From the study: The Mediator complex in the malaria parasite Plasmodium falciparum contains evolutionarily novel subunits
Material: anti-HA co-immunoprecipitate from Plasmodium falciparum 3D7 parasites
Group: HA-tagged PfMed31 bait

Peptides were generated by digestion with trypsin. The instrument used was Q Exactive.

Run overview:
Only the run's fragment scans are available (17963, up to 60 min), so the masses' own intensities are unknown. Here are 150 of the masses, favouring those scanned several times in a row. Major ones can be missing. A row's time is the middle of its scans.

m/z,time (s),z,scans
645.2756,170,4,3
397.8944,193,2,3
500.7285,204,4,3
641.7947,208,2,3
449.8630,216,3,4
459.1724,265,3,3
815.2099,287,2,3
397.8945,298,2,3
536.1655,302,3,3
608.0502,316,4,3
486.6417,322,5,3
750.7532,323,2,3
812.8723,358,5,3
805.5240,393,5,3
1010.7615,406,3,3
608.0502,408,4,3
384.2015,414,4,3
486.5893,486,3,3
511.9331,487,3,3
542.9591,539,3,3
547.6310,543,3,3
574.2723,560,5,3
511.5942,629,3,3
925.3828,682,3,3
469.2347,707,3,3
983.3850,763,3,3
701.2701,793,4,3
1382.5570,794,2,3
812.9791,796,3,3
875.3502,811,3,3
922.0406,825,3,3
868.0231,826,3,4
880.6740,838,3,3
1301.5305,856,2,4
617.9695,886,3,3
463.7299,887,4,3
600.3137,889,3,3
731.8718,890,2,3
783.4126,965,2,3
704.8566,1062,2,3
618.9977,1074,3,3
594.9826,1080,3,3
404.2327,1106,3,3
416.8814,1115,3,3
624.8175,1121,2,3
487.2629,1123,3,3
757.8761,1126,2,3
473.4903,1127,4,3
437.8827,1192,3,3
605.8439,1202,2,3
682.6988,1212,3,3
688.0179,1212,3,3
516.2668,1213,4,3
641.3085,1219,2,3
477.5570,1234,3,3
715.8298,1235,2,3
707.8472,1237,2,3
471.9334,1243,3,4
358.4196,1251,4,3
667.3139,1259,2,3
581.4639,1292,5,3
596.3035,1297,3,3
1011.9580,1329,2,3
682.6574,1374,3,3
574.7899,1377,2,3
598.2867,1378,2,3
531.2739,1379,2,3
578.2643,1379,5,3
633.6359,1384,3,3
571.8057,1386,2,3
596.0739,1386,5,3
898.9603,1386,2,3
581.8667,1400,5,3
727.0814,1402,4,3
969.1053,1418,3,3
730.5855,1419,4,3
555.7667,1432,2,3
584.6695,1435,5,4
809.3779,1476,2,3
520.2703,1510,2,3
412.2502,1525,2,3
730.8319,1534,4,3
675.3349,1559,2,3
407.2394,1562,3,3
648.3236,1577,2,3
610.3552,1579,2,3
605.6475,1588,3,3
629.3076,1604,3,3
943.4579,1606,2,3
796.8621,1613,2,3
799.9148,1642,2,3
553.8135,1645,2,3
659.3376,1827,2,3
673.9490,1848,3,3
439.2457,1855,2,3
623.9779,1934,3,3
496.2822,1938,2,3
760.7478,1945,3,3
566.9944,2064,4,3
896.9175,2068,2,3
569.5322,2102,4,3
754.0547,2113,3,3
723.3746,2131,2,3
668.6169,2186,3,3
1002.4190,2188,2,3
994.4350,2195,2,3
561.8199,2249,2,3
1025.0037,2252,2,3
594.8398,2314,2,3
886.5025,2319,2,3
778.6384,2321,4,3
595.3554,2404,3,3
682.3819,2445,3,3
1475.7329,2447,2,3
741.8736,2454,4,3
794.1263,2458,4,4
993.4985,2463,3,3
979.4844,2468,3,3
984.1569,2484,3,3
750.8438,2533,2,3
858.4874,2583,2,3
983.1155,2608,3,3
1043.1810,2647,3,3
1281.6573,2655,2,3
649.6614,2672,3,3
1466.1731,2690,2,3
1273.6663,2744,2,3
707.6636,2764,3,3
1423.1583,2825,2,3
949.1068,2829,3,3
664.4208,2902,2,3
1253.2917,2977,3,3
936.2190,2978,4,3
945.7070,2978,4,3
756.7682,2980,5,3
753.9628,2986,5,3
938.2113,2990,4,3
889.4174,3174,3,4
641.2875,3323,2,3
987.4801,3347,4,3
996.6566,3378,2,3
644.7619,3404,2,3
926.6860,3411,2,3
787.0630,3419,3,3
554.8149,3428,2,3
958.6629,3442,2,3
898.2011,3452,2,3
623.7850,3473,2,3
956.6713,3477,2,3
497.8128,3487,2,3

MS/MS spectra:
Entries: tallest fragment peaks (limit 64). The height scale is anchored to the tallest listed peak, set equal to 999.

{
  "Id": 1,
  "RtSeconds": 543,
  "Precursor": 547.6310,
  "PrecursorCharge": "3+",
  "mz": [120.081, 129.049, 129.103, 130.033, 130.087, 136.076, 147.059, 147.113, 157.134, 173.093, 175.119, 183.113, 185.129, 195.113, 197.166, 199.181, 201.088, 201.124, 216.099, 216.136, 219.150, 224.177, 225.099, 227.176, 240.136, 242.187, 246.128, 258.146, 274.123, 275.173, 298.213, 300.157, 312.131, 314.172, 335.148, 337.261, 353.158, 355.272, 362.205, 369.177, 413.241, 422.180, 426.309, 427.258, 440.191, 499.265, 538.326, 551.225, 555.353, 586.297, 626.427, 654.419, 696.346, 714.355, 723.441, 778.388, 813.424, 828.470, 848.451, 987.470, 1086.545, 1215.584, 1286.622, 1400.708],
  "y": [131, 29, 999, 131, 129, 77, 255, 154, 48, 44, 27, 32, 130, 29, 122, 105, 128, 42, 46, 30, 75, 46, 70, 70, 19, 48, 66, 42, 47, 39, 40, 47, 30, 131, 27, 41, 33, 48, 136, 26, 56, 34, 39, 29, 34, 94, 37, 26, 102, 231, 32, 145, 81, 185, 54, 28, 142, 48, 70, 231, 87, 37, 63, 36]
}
Proposed sequence: KLIAEVC(pam)VQSHSQK
Assignment confidence: fairly confident, 90%
Could also be: n/a
Protein: 40S ribosomal protein S25 (PF3D7_1421200, Q8ILN8)
Labelled peaks: {"129.103": "y1-18", "130.087": "y1-17", "147.113": "y1", "173.093": "y3-17(2+)", "224.177": "b2-18", "242.187": "b2", "258.146": "y2-17", "275.173": "y2", "298.213": "LIA internal", "300.157": "AEV internal", "312.131": "SHS internal", "314.172": "IAE internal", "335.148": "QSH-18 internal", "337.261": "b3-18", "353.158": "QSH internal", "355.272": "b3", "362.205": "y3", "413.241": "IAEV internal", "426.309": "b4", "427.258": "LIAE internal", "440.191": "QSHS internal", "499.265": "y4", "538.326": "b5-17", "555.353": "b5", "586.297": "y5", "626.427": "a6", "654.419": "b6", "696.346": "y6-18", "714.355": "y6", "813.424": "y7", "828.470": "b7", "987.470": "y8", "1086.545": "y9", "1215.584": "y10", "1286.622": "y11"}

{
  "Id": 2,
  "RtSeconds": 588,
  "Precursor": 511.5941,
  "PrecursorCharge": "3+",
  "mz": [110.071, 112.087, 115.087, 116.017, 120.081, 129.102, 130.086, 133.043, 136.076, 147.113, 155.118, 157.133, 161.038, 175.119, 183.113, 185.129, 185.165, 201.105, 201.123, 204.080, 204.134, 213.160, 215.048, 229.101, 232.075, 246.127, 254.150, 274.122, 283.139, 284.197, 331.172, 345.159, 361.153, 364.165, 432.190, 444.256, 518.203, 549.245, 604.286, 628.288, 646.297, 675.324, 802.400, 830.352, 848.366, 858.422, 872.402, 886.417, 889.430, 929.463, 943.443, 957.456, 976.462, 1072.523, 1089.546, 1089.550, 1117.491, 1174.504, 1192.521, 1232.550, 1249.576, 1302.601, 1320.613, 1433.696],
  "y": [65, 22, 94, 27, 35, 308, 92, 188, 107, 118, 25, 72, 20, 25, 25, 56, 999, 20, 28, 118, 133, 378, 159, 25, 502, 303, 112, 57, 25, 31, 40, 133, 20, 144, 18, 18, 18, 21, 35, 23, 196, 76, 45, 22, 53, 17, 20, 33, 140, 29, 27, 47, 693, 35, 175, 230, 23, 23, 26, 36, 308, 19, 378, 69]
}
Proposed sequence: VLAC(cam)ISSRPGQC(cam)GK
Assignment confidence: confident, 99%
Could also be: n/a
Protein: 40S ribosomal protein S8 (PF3D7_1408600, Q8IM10)
Labelled peaks: {"112.087": "R-17 immonium", "129.102": "y1-18", "130.086": "y1-17", "133.043": "C(cam) immonium", "147.113": "y1", "157.133": "LA-28 internal", "183.113": "IS-18 internal", "185.129": "LA internal", "185.165": "a2", "201.123": "IS internal", "204.080": "AC(cam)-28 internal", "204.134": "y2", "213.160": "b2", "232.075": "AC(cam) internal", "246.127": "C(cam)I-28 internal", "274.122": "C(cam)I internal", "283.139": "PGQ internal", "284.197": "b3", "331.172": "SSR internal", "345.159": "LAC(cam) internal", "361.153": "C(cam)IS internal", "364.165": "y3", "432.190": "AC(cam)IS internal", "444.256": "ISSR internal", "549.245": "y5", "646.297": "y6", "802.400": "y7", "872.402": "y8-17", "889.430": "y8", "976.462": "y9", "1072.523": "y10-17", "1089.546": "y10", "1232.550": "y11-17", "1249.576": "y11", "1302.601": "y12-18", "1320.613": "y12", "1433.696": "y13"}

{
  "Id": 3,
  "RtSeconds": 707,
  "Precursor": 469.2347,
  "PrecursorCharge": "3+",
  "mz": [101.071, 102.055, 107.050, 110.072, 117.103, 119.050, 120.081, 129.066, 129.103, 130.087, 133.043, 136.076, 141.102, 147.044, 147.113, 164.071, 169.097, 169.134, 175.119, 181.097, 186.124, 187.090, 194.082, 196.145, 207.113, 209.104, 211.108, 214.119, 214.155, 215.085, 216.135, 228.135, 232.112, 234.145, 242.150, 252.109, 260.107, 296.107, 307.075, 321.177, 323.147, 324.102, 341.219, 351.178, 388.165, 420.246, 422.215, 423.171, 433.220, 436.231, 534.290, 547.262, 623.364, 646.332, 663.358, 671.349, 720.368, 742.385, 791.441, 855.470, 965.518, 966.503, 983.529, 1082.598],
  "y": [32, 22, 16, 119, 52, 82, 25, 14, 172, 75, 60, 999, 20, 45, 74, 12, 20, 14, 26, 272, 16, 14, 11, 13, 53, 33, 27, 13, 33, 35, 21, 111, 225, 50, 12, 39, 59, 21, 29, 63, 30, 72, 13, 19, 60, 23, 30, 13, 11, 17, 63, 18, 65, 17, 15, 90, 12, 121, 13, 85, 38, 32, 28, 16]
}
Proposed sequence: YC(cam)VQIAHNVSSK
Assignment confidence: confident, 99%
Could also be: n/a
Protein: 60S ribosomal protein L32 (PF3D7_0903900, Q8I3B0)
Labelled peaks: {"101.071": "Q immonium", "110.072": "H immonium", "129.103": "y1-18", "130.087": "y1-17", "133.043": "C(cam) immonium", "136.076": "Y immonium", "147.113": "y1", "186.124": "NV-28 internal", "209.104": "AH internal", "214.119": "NV internal", "214.155": "QI-28 internal", "216.135": "y2-18", "228.135": "VQ internal", "232.112": "C(cam)V-28 internal", "234.145": "y2", "242.150": "QI internal", "252.109": "HN internal", "260.107": "C(cam)V internal", "296.107": "a2", "321.177": "y3", "323.147": "AHN internal", "324.102": "b2", "341.219": "VQI internal", "351.178": "HNV internal", "388.165": "C(cam)VQ internal", "420.246": "y4", "422.215": "AHNV internal", "423.171": "b3", "436.231": "IAHN internal", "534.290": "y5", "671.349": "y6", "742.385": "y7", "855.470": "y8", "965.518": "y9-18", "966.503": "y9-17", "983.529": "y9", "1082.598": "y10"}

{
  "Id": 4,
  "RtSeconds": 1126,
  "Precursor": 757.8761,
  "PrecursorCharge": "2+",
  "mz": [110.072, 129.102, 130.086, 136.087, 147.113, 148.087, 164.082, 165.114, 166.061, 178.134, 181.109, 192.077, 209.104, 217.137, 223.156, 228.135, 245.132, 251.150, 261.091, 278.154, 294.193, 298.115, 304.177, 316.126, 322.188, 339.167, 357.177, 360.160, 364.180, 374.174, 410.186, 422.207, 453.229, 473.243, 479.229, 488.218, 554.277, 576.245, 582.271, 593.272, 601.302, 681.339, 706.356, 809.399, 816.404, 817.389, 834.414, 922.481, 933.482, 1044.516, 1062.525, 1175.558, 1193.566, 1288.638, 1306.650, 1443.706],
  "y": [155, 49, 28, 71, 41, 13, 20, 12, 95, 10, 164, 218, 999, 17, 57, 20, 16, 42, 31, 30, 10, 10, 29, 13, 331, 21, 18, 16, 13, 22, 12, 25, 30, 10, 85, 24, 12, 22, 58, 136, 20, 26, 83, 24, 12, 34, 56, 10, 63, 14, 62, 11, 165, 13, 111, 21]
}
Proposed sequence: AHIMEVQINGGSMK
Assignment confidence: confident, 99%
Could also be: n/a
Protein: 60S ribosomal protein L3 (PF3D7_1027800, Q8IJC6)
Labelled peaks: {"110.072": "H immonium", "129.102": "y1-18", "130.086": "y1-17", "147.113": "y1", "181.109": "a2", "209.104": "b2", "217.137": "IM-28 internal", "223.156": "HI-28 internal", "228.135": "VQ internal", "245.132": "IM internal", "251.150": "HI internal", "261.091": "ME internal", "278.154": "y2", "294.193": "a3", "304.177": "b3-18", "316.126": "NGGS internal", "322.188": "b3", "339.167": "EVQ-18 internal", "357.177": "EVQ internal", "360.160": "MEV internal", "374.174": "IME internal", "422.207": "y4", "453.229": "b4", "473.243": "IMEV internal", "479.229": "y5", "488.218": "MEVQ internal", "554.277": "a5", "576.245": "y6-17", "582.271": "b5", "593.272": "y6", "681.339": "b6", "706.356": "y7", "809.399": "b7", "816.404": "y8-18", "817.389": "y8-17", "834.414": "y8", "922.481": "b8", "933.482": "y9", "1044.516": "y10-18", "1062.525": "y10", "1175.558": "y11-18", "1193.566": "y11", "1288.638": "y12-18", "1306.650": "y12", "1443.706": "y13"}

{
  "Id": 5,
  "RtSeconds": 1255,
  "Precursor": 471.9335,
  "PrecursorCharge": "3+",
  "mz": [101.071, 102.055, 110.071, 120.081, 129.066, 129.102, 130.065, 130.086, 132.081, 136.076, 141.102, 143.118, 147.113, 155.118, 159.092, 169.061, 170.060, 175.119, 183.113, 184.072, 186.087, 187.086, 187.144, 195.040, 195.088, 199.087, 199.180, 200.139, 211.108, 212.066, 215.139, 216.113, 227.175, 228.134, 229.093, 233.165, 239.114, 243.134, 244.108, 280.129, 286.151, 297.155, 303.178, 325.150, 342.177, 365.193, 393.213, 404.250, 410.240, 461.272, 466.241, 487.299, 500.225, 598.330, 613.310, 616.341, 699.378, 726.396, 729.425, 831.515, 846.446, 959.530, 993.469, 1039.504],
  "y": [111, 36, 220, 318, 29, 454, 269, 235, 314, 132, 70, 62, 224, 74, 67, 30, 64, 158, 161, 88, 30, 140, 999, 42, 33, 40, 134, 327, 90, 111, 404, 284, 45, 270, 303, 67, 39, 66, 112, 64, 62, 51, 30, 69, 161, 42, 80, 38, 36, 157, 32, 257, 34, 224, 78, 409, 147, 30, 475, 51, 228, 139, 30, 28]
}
Proposed sequence: INNIIFTHGGISK
Assignment confidence: confident, 99%
Could also be: n/a
Protein: Shewanella-like protein phosphatase 1, putative (PF3D7_1469200, Q8IKE5)
Labelled peaks: {"110.071": "H immonium", "120.081": "F immonium", "129.102": "y1-18", "130.086": "y1-17", "147.113": "y1", "200.139": "a2", "211.108": "b2-17", "228.134": "b2", "325.150": "b3-17", "342.177": "b3", "365.193": "HGGI internal", "404.250": "y4", "461.272": "y5", "598.330": "y6", "699.378": "y7", "846.446": "y8", "959.530": "y9"}

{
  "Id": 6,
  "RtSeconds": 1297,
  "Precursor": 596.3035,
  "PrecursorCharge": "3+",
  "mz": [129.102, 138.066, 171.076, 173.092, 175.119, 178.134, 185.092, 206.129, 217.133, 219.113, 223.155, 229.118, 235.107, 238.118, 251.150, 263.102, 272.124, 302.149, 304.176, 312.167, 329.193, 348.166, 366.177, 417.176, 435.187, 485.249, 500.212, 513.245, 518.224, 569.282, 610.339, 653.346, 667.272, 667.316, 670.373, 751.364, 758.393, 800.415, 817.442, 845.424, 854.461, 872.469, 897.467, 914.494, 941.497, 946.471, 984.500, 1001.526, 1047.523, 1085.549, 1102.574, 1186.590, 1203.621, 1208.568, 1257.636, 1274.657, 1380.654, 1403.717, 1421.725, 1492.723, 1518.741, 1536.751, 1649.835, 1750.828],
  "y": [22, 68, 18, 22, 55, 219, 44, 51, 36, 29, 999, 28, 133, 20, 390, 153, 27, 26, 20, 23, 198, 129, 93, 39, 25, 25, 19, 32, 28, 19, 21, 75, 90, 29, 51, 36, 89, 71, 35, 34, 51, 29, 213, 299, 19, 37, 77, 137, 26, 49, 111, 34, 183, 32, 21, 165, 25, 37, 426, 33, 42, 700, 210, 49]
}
Proposed sequence: HIDFATTSPFGGARPGR
Assignment confidence: confident, 99%
Could also be: n/a
Protein: 40S ribosomal protein S9, putative (PF3D7_0520000, Q8I3R0)
Labelled peaks: {"173.092": "AT internal", "175.119": "y1", "185.092": "SP internal", "219.113": "FA internal", "223.155": "a2", "229.118": "ID internal", "235.107": "DF-28 internal", "251.150": "b2", "263.102": "DF internal", "302.149": "PFG internal", "312.167": "y3-17", "329.193": "y3", "348.166": "b3-18", "366.177": "b3", "435.187": "DFAT internal", "485.249": "a4", "513.245": "b4", "653.346": "y7-17", "667.316": "b6-18", "670.373": "y7", "800.415": "y8-17", "817.442": "y8", "897.467": "y9-17", "914.494": "y9", "984.500": "y10-17", "1001.526": "y10", "1085.549": "y11-17", "1102.574": "y11", "1186.590": "y12-17", "1203.621": "y12", "1257.636": "y13-17", "1274.657": "y13", "1403.717": "y14-18", "1421.725": "y14", "1518.741": "y15-18", "1536.751": "y15", "1649.835": "y16"}

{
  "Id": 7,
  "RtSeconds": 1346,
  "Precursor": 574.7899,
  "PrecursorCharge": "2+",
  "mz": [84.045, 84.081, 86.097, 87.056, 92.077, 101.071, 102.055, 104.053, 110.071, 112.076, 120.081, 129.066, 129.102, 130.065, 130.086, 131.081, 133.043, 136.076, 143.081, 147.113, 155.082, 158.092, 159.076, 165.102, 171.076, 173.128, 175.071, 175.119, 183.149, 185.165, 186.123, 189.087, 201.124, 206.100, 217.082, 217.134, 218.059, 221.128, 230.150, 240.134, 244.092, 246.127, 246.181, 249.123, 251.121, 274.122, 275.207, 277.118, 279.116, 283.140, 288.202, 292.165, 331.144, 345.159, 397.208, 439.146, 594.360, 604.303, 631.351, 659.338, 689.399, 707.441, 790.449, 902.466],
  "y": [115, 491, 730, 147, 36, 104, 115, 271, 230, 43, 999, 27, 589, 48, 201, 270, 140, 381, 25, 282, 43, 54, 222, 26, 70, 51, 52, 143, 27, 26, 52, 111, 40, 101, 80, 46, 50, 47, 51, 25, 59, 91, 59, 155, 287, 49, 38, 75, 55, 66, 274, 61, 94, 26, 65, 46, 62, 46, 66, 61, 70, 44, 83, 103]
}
Proposed sequence: FENVYVSYK
Assignment confidence: fairly confident, 90%
Could also be: n/a
Protein: Multidrug resistance-associated protein 1 (PF3D7_0112200, Q9U0N4)
Labelled peaks: {"84.045": "E-18 immonium", "84.081": "K-17 immonium", "87.056": "N immonium", "102.055": "E immonium", "120.081": "F immonium", "129.102": "y1-18", "130.086": "y1-17", "136.076": "Y immonium", "147.113": "y1", "249.123": "a2", "277.118": "b2", "292.165": "y2-18", "397.208": "y3", "659.338": "y5"}

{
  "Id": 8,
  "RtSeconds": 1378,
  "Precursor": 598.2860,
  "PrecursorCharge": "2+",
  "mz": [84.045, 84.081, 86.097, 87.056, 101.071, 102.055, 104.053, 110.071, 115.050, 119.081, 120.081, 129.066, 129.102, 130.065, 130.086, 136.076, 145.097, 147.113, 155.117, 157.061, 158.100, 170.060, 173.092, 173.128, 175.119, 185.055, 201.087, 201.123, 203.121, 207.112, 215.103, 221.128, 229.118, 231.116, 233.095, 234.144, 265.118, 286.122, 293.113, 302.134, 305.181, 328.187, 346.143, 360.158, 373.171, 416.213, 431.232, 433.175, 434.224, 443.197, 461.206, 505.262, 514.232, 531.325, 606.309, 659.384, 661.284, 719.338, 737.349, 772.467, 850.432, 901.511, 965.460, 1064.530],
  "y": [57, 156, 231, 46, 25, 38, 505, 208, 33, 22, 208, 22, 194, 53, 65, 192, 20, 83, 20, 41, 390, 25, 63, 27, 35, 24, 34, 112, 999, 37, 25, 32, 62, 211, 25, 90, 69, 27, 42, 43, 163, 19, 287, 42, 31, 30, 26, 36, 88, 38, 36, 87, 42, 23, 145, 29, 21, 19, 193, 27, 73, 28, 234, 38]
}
Proposed sequence: MVDIMTAEASK
Assignment confidence: confident, 99%
Could also be: n/a
Protein: Small ribosomal subunit protein eS1 (RPS3A, O97313)
Labelled peaks: {"84.045": "E-18 immonium", "84.081": "K-17 immonium", "86.097": "L/I immonium", "102.055": "E immonium", "104.053": "M immonium", "129.102": "y1-18", "130.086": "y1-17", "145.097": "TA-28 internal", "147.113": "y1", "173.092": "TA internal", "201.087": "AE internal", "201.123": "DI-28 internal", "203.121": "a2", "215.103": "VD internal", "229.118": "DI internal", "231.116": "b2", "233.095": "MT internal", "234.144": "y2", "302.134": "TAE internal", "305.181": "y3", "328.187": "VDI internal", "346.143": "b3", "360.158": "DIM internal", "373.171": "TAEA internal", "416.213": "y4-18", "433.175": "MTAE internal", "434.224": "y4", "461.206": "DIMT internal", "505.262": "y5", "606.309": "y6", "719.338": "y7-18", "737.349": "y7", "850.432": "y8", "965.460": "y9", "1064.530": "y10"}

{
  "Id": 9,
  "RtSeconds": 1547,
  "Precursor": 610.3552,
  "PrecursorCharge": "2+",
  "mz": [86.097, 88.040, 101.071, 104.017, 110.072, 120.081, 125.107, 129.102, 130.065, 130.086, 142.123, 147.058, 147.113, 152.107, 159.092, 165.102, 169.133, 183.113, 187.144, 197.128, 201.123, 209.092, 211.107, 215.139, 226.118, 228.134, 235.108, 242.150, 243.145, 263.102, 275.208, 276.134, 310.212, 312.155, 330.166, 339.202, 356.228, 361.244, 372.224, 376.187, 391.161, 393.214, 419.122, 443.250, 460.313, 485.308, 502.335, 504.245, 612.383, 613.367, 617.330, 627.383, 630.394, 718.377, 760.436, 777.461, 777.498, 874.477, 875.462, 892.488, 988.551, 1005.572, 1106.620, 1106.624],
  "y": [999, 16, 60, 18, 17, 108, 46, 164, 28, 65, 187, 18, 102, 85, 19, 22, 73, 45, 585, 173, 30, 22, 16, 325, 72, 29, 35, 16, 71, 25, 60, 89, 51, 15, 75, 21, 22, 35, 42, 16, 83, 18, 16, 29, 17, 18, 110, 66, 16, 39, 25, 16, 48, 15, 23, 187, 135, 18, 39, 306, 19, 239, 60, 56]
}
Proposed sequence: LTLDFQINKK
Assignment confidence: confident, 99%
Could also be: n/a
Protein: 40S ribosomal protein S17, putative (PF3D7_1242700, Q8I502)
Labelled peaks: {"86.097": "L/I immonium", "88.040": "D immonium", "101.071": "Q immonium", "120.081": "F immonium", "129.102": "y1-18", "130.086": "y1-17", "147.113": "y1", "187.144": "a2", "197.128": "b2-18", "215.139": "b2", "228.134": "IN internal", "235.108": "DF-28 internal", "242.150": "QI internal", "243.145": "NK internal", "263.102": "DF internal", "275.208": "y2", "276.134": "FQ internal", "310.212": "b3-18", "312.155": "TLD-18 internal", "330.166": "TLD internal", "356.228": "INK internal", "372.224": "y3-17", "376.187": "LDF internal", "391.161": "DFQ internal", "443.250": "b4", "485.308": "y4-17", "502.335": "y4", "504.245": "LDFQ internal", "613.367": "y5-17", "630.394": "y5", "718.377": "b6", "760.436": "y6-17", "777.461": "y6", "874.477": "y7-18", "875.462": "y7-17", "892.488": "y7", "988.551": "y8-17", "1005.572": "y8", "1106.620": "y9"}

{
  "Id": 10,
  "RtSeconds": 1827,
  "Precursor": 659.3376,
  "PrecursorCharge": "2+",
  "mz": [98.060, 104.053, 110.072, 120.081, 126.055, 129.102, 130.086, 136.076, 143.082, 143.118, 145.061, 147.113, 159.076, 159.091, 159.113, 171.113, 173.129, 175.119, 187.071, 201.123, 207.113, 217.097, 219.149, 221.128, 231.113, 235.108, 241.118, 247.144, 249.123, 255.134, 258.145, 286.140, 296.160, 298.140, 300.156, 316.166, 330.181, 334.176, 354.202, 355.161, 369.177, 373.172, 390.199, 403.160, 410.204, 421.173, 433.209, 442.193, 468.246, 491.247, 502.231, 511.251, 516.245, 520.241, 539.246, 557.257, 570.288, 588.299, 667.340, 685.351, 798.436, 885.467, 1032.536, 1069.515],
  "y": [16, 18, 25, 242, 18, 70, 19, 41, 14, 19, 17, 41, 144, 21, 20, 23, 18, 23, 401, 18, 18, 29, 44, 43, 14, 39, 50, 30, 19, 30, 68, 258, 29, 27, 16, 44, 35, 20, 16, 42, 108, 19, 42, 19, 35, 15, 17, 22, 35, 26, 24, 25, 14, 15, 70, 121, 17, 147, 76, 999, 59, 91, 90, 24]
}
Proposed sequence: DAVFSLPPTNEK
Assignment confidence: confident, 99%
Could also be: n/a
Protein: 40S ribosomal protein S7 (PF3D7_1302800, Q8IET7)
Labelled peaks: {"120.081": "F immonium", "129.102": "y1-18", "130.086": "y1-17", "143.118": "AV-28 internal", "147.113": "y1", "159.076": "a2", "171.113": "AV internal", "173.129": "SL-28 internal", "187.071": "b2", "201.123": "SL internal", "207.113": "FS-28 internal", "217.097": "FS-18 internal", "219.149": "VF-28 internal", "235.108": "FS internal", "247.144": "VF internal", "258.145": "a3", "286.140": "b3", "296.160": "PPT internal", "334.176": "y6-18(2+)", "373.172": "y3-17", "390.199": "y3", "410.204": "PPTN internal", "433.209": "b4", "442.193": "PTNE internal", "491.247": "y4", "502.231": "b5-18", "520.241": "b5", "539.246": "PPTNE internal", "570.288": "y5-18", "588.299": "y5", "667.340": "y6-18", "685.351": "y6", "798.436": "y7", "885.467": "y8", "1032.536": "y9"}

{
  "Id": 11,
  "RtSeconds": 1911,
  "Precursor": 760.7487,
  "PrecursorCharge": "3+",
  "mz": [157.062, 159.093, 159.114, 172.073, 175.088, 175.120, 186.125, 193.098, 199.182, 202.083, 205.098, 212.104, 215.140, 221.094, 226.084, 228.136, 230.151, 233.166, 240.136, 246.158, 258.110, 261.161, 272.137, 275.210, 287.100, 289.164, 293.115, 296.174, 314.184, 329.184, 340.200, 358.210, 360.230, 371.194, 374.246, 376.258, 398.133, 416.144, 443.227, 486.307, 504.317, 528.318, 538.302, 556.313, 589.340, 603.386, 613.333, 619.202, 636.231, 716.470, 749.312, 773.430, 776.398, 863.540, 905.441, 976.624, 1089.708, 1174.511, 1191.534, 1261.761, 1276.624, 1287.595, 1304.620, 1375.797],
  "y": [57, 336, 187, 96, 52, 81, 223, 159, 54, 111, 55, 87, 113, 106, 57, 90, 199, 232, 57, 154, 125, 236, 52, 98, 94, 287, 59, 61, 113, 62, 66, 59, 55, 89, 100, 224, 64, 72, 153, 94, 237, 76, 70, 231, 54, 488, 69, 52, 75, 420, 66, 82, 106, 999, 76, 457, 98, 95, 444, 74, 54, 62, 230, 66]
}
Proposed sequence: GKQEIGYENGDIIFIVQTKK
Assignment confidence: confident, 99%
Could also be: n/a
Protein: DnaJ protein, putative (PF3D7_0629200, C6KTC7)
Labelled peaks: {"172.073": "NG internal", "186.125": "b2", "193.098": "GY-28 internal", "221.094": "GY internal", "228.136": "VQ internal", "230.151": "TK internal", "233.166": "IF-28 internal", "258.110": "QE internal", "261.161": "IF internal", "275.210": "y2", "287.100": "NGD internal", "293.115": "YE internal", "296.174": "b3-18", "314.184": "b3", "329.184": "VQT internal", "340.200": "QTK-18 internal", "358.210": "QTK internal", "360.230": "FIV internal", "371.194": "QEI internal", "374.246": "IIF internal", "376.258": "y3", "416.144": "ENGD internal", "443.227": "b4", "486.307": "y4-18", "504.317": "y4", "528.318": "a5", "538.302": "b5-18", "556.313": "b5", "603.386": "y5", "613.333": "b6", "716.470": "y6", "776.398": "b7", "863.540": "y7", "905.441": "b8", "976.624": "y8", "1089.708": "y9", "1174.511": "b11-17", "1191.534": "b11", "1261.761": "y11", "1276.624": "a12", "1287.595": "b12-17", "1304.620": "b12", "1375.797": "y12"}

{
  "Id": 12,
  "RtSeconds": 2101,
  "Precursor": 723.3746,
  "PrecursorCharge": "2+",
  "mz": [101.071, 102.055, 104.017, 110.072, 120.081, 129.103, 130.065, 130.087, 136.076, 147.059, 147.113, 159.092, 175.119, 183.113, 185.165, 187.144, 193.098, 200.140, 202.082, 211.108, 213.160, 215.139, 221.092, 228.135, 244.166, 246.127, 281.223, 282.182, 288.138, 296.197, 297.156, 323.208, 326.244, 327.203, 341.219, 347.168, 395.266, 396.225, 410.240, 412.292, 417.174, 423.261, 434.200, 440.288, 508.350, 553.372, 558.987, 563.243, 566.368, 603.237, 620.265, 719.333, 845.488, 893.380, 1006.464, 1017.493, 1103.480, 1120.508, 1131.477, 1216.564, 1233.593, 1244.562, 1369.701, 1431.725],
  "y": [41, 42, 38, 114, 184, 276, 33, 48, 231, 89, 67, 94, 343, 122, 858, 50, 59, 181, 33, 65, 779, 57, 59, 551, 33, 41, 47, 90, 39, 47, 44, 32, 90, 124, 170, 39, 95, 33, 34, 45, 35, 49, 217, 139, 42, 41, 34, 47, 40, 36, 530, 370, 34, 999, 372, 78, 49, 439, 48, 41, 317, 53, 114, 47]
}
Proposed sequence: LVLNIC(pam)VGESGDR
Assignment confidence: fairly confident, 90%
Could also be: n/a
Protein: 60S ribosomal protein L11a, putative (PF3D7_0719600, Q8IBQ6)
Labelled peaks: {"102.055": "E immonium", "175.119": "y1", "185.165": "a2", "200.140": "LN-28 internal", "213.160": "b2", "228.135": "LN internal", "288.138": "IC(pam) internal", "326.244": "b3", "327.203": "VLN internal", "341.219": "LNI internal", "347.168": "y3", "412.292": "a4", "417.174": "y4-17", "423.261": "b4-17", "434.200": "y4", "440.288": "b4", "553.372": "b5", "563.243": "y5", "603.237": "y6-17", "620.265": "y6", "719.333": "y7", "893.380": "y8", "1006.464": "y9", "1103.480": "y10-17", "1120.508": "y10", "1216.564": "y11-17", "1233.593": "y11"}

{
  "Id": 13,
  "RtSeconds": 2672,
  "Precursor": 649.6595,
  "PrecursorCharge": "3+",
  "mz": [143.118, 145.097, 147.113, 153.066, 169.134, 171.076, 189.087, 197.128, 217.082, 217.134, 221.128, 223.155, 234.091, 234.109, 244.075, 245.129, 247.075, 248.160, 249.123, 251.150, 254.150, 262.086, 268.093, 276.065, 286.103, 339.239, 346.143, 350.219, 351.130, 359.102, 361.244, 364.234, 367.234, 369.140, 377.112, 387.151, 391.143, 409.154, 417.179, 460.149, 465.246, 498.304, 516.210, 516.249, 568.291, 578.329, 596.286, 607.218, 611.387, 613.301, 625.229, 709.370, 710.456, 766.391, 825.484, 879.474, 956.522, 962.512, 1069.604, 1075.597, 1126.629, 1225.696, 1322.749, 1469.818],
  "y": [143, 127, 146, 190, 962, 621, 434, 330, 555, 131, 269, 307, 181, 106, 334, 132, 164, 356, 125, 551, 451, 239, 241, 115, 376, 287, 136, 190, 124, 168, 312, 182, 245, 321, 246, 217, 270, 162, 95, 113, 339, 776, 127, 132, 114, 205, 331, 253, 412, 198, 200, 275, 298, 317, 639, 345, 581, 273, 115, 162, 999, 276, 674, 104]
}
Proposed sequence: TDC(cam)TFPVGLMDVIHITK
Assignment confidence: confident, 99%
Could also be: n/a
Protein: 40S ribosomal protein S4 (PF3D7_1105400, Q8IIU8)
Labelled peaks: {"147.113": "y1", "169.134": "PV-28 internal", "189.087": "a2", "197.128": "PV internal", "217.082": "b2", "217.134": "FP-28 internal", "221.128": "TF-28 internal", "223.155": "IH-28 internal", "234.091": "C(cam)T-28 internal", "244.075": "C(cam)T-18 internal", "245.129": "FP internal", "247.075": "MD internal", "248.160": "y2", "249.123": "TF internal", "251.150": "IH internal", "254.150": "PVG internal", "262.086": "C(cam)T internal", "276.065": "DC(cam) internal", "346.143": "MDV internal", "350.219": "VIH internal", "359.102": "b3-18", "361.244": "y3", "364.234": "IHI internal", "367.234": "PVGL internal", "377.112": "b3", "391.143": "C(cam)TF-18 internal", "409.154": "C(cam)TF internal", "417.179": "GLMD internal", "460.149": "b4-18", "465.246": "DVIH internal", "498.304": "y4", "607.218": "b5-18", "611.387": "y5", "613.301": "PVGLMD internal", "625.229": "b5", "710.456": "y6", "825.484": "y7", "956.522": "y8", "1069.604": "y9", "1126.629": "y10", "1225.696": "y11", "1322.749": "y12", "1469.818": "y13"}

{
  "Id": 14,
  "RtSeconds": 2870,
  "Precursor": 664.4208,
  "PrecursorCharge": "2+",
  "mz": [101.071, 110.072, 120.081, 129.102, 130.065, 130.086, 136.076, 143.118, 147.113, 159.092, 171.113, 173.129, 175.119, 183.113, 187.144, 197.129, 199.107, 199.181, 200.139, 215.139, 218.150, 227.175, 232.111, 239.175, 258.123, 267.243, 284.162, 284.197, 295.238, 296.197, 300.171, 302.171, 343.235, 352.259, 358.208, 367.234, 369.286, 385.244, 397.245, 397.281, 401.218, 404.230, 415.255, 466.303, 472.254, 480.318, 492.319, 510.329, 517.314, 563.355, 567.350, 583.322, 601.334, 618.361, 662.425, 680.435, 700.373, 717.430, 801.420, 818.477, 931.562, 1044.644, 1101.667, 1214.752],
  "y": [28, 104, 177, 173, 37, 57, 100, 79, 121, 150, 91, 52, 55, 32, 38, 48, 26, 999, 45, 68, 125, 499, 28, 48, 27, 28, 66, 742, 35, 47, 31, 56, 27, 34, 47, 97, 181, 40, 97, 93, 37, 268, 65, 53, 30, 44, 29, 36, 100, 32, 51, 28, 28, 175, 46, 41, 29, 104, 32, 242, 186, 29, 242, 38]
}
Proposed sequence: ILGLLTVTLWAK
Assignment confidence: confident, 99%
Could also be: n/a
Protein: High molecular weight rhoptry protein 2 (RhopH2, C0H571)
Labelled peaks: {"129.102": "y1-18", "130.086": "y1-17", "143.118": "LG-28 internal", "147.113": "y1", "159.092": "W immonium", "171.113": "LG internal", "187.144": "LT-28 internal", "197.129": "LT-18 internal", "199.181": "a2", "200.139": "y2-18", "215.139": "LT internal", "218.150": "y2", "227.175": "b2", "258.123": "WA internal", "284.162": "TVT-18 internal", "284.197": "b3", "300.171": "LW internal", "302.171": "TVT internal", "369.286": "a4", "385.244": "GLLT internal", "397.281": "b4", "401.218": "TLW internal", "404.230": "y3", "415.255": "LTVT internal", "472.254": "TLWA internal", "517.314": "y4", "601.334": "y5-17", "618.361": "y5", "717.430": "y6", "818.477": "y7", "931.562": "y8", "1044.644": "y9", "1101.667": "y10", "1214.752": "y11"}

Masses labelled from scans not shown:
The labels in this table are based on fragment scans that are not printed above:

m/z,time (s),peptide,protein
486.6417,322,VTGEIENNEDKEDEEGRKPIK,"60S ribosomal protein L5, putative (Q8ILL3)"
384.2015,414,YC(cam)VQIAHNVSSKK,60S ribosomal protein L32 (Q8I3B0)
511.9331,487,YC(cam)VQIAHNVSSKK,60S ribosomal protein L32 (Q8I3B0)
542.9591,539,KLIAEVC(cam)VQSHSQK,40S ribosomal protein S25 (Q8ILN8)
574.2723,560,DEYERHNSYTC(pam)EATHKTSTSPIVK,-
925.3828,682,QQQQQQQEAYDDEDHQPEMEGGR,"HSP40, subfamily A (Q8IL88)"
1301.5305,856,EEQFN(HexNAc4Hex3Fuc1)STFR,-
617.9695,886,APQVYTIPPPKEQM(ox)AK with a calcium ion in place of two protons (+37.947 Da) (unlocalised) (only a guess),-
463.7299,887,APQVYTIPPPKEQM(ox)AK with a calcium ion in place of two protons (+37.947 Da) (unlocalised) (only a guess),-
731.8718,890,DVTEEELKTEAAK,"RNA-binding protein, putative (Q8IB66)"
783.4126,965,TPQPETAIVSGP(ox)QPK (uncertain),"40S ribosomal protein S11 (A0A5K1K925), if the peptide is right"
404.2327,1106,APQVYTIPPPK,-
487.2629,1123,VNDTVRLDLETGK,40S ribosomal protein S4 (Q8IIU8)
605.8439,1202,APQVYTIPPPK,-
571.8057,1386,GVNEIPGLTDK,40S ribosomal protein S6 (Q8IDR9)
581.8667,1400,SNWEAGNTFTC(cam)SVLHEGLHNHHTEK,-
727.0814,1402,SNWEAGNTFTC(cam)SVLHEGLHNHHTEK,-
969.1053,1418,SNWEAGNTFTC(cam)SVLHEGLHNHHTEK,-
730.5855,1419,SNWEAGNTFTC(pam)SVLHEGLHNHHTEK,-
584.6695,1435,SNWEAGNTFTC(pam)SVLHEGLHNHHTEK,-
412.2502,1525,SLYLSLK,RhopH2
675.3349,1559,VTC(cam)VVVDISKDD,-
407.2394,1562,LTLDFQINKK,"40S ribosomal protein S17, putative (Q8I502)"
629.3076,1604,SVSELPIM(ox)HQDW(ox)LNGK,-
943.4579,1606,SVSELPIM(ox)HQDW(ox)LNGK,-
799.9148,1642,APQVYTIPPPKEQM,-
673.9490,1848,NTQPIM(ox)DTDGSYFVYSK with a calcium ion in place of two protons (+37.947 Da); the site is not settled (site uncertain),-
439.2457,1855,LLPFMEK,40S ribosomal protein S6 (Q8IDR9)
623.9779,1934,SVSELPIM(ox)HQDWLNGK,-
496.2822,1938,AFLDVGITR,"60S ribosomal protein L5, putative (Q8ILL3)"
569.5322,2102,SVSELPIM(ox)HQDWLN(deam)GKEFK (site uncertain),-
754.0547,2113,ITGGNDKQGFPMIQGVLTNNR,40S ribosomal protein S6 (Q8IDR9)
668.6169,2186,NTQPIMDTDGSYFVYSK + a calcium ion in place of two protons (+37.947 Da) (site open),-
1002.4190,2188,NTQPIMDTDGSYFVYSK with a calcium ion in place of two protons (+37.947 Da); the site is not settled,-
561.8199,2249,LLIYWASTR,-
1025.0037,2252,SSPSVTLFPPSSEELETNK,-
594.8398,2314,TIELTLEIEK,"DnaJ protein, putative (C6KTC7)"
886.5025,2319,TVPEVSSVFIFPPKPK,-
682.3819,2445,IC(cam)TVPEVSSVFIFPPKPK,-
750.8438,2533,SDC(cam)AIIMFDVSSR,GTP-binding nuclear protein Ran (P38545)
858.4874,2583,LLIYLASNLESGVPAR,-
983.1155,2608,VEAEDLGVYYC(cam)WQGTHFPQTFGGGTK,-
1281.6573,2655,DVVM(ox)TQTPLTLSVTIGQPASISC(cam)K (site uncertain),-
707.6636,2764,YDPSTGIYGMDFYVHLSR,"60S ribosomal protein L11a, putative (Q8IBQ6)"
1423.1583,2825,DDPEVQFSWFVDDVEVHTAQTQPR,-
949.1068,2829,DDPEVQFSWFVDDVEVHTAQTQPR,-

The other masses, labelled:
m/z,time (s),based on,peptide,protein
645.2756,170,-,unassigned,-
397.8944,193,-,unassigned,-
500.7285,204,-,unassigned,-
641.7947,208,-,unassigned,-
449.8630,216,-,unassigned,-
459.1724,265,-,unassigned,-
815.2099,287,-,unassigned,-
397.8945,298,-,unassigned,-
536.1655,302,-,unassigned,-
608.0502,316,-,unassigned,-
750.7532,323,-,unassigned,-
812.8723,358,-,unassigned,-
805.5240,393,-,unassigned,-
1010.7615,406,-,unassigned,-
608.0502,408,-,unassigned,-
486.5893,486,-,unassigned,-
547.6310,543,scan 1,KLIAEVC(pam)VQSHSQK,40S ribosomal protein S25 (Q8ILN8)
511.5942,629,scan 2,VLAC(cam)ISSRPGQC(cam)GK,40S ribosomal protein S8 (Q8IM10)
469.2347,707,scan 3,YC(cam)VQIAHNVSSK,60S ribosomal protein L32 (Q8I3B0)
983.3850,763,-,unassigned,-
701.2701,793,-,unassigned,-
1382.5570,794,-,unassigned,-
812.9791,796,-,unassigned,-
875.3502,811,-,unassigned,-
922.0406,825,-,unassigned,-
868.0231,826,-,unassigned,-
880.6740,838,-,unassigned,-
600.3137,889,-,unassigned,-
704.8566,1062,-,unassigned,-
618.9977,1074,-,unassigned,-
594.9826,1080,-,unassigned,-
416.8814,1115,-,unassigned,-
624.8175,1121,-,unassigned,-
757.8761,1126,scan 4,AHIMEVQINGGSMK,60S ribosomal protein L3 (Q8IJC6)
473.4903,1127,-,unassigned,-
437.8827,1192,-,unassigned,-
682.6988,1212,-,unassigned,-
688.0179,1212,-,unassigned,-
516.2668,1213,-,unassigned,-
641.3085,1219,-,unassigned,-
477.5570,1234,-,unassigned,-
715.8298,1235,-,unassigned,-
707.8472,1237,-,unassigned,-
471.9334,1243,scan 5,INNIIFTHGGISK,"Shewanella-like protein phosphatase 1, putative (Q8IKE5)"
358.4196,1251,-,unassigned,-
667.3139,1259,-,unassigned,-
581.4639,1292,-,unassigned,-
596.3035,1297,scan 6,HIDFATTSPFGGARPGR,"40S ribosomal protein S9, putative (Q8I3R0)"
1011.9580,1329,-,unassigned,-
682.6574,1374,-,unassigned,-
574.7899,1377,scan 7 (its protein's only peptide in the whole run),FENVYVSYK,Multidrug resistance-associated protein 1 (Q9U0N4) (rests on one peptide)
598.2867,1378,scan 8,MVDIMTAEASK,RPS3A
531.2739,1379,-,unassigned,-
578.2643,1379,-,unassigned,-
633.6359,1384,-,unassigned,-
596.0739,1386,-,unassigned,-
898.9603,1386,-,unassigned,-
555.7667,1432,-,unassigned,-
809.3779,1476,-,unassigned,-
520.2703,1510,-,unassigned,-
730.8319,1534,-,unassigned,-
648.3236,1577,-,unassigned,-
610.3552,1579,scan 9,LTLDFQINKK,"40S ribosomal protein S17, putative (Q8I502)"
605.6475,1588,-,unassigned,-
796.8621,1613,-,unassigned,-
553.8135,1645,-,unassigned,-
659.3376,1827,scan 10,DAVFSLPPTNEK,40S ribosomal protein S7 (Q8IET7)
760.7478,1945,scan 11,GKQEIGYENGDIIFIVQTKK,"DnaJ protein, putative (C6KTC7)"
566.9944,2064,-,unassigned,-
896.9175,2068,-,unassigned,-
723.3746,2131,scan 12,LVLNIC(pam)VGESGDR,"60S ribosomal protein L11a, putative (Q8IBQ6)"
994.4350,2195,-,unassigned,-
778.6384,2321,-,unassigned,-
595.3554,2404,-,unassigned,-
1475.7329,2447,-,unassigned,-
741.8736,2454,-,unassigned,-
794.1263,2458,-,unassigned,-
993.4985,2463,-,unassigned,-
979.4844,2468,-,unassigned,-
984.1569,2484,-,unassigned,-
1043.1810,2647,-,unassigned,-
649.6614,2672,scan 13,TDC(cam)TFPVGLMDVIHITK,40S ribosomal protein S4 (Q8IIU8)
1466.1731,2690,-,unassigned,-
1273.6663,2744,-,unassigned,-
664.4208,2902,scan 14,ILGLLTVTLWAK,RhopH2
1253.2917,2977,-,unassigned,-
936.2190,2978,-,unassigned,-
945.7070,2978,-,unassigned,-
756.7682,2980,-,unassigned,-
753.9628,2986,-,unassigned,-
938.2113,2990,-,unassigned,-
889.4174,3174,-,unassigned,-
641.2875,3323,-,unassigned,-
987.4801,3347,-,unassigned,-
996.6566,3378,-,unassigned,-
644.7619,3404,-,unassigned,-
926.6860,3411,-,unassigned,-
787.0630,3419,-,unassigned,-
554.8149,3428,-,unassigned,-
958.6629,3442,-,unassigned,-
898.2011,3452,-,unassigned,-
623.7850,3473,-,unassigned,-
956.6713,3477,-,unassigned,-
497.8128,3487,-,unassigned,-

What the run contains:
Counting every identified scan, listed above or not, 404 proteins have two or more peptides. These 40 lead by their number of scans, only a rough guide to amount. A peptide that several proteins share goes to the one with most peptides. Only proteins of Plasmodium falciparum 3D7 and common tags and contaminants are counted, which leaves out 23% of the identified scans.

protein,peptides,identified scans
"High molecular weight rhoptry protein 2 (RhopH2, C0H571)",95,235
"60S ribosomal protein L3 (PF3D7_1027800, Q8IJC6)",27,118
"40S ribosomal protein S6 (PF3D7_1342000, Q8IDR9)",27,107
"Mediator of RNA polymerase II transcription subunit 14 (cg2, O15801)",68,94
"40S ribosomal protein S8 (PF3D7_1408600, Q8IM10)",18,83
"40S ribosomal protein S4 (PF3D7_1105400, Q8IIU8)",24,81
"60S ribosomal protein L11a, putative (PF3D7_0719600, Q8IBQ6)",16,70
"Elongation factor 1-alpha (PF3D7_1357000, Q8I0P6)",24,61
"Large ribosomal subunit protein uL4 (PF3D7_0507100, Q8I431)",24,60
"Ribosome biogenesis protein TSR1, putative (PF3D7_1451900, Q8IKV7)",37,58
"DnaJ protein, putative (PF3D7_0629200, C6KTC7)",24,58
Heat shock 70 kDa protein (P11144),25,55
"40S ribosomal protein S11 (PF3D7_0516200, A0A5K1K925)",14,53
GTP-binding nuclear protein Ran (P38545),18,48
"40S ribosomal protein S17, putative (PF3D7_1242700, Q8I502)",14,48
"60S ribosomal protein L5, putative (PF3D7_1424100, Q8ILL3)",17,46
"HSP40, subfamily A (PF3D7_1437900, Q8IL88)",23,44
"Pyruvate kinase (PF3D7_0626800, C6KTA4)",23,40
"Exoribonuclease, putative (PF3D7_1337300, A0A5K1K8K9)",30,39
"RNA helicase (PF3D7_1445900, Q8IL13)",24,39
"DnaJ protein, putative (PF3D7_1473200, Q8IKA6)",21,39
"Uncharacterized protein (PF3D7_0707200, C0H4L9)",31,38
"Dolichyl-phosphate-mannose--protein mannosyltransferase, putative (PF3D7_1010700, Q8IJT8)",15,38
"60S ribosomal protein L26, putative (PF3D7_0312800, O77364)",6,38
"40S ribosomal protein S7 (PF3D7_1302800, Q8IET7)",20,37
"Small ribosomal subunit protein eS1 (RPS3A, O97313)",18,36
"Endoplasmic reticulum chaperone BIP (PF3D7_0917900, Q8I2X4)",26,35
"RNA helicase (PF3D7_1468700, Q8IKF0)",20,35
"Elongation factor 2 (PF3D7_1451100, Q8IKW5)",23,34
"40S ribosomal protein S9, putative (PF3D7_0520000, Q8I3R0)",15,34
"40S ribosomal protein S24 (PF3D7_0519400, Q8I3R6)",15,34
"60S ribosomal protein L13 (PF3D7_0814000, Q8IAX6)",15,33
"40S ribosomal protein S19 (PF3D7_1317800, C0H5C2)",7,33
"Glutamate dehydrogenase, putative (PF3D7_0802000, Q8IAM0)",25,32
"60S ribosomal protein L38 (PF3D7_1130100, Q8II62)",11,32
"Nucleolar preribosomal GTPase, putative (PF3D7_0528800, Q8I3H9)",26,31
"60S ribosomal protein L27a, putative (PF3D7_0618300, C6KT23)",13,31
"60S ribosomal protein L2 (PF3D7_0516900, Q8I3T9)",12,31
"ABC transporter I family member 1, putative (PF3D7_0319700, O97278)",28,30
"DnaJ homolog subfamily C member 16 (PF3D7_1108700, Q8IIR6)",20,30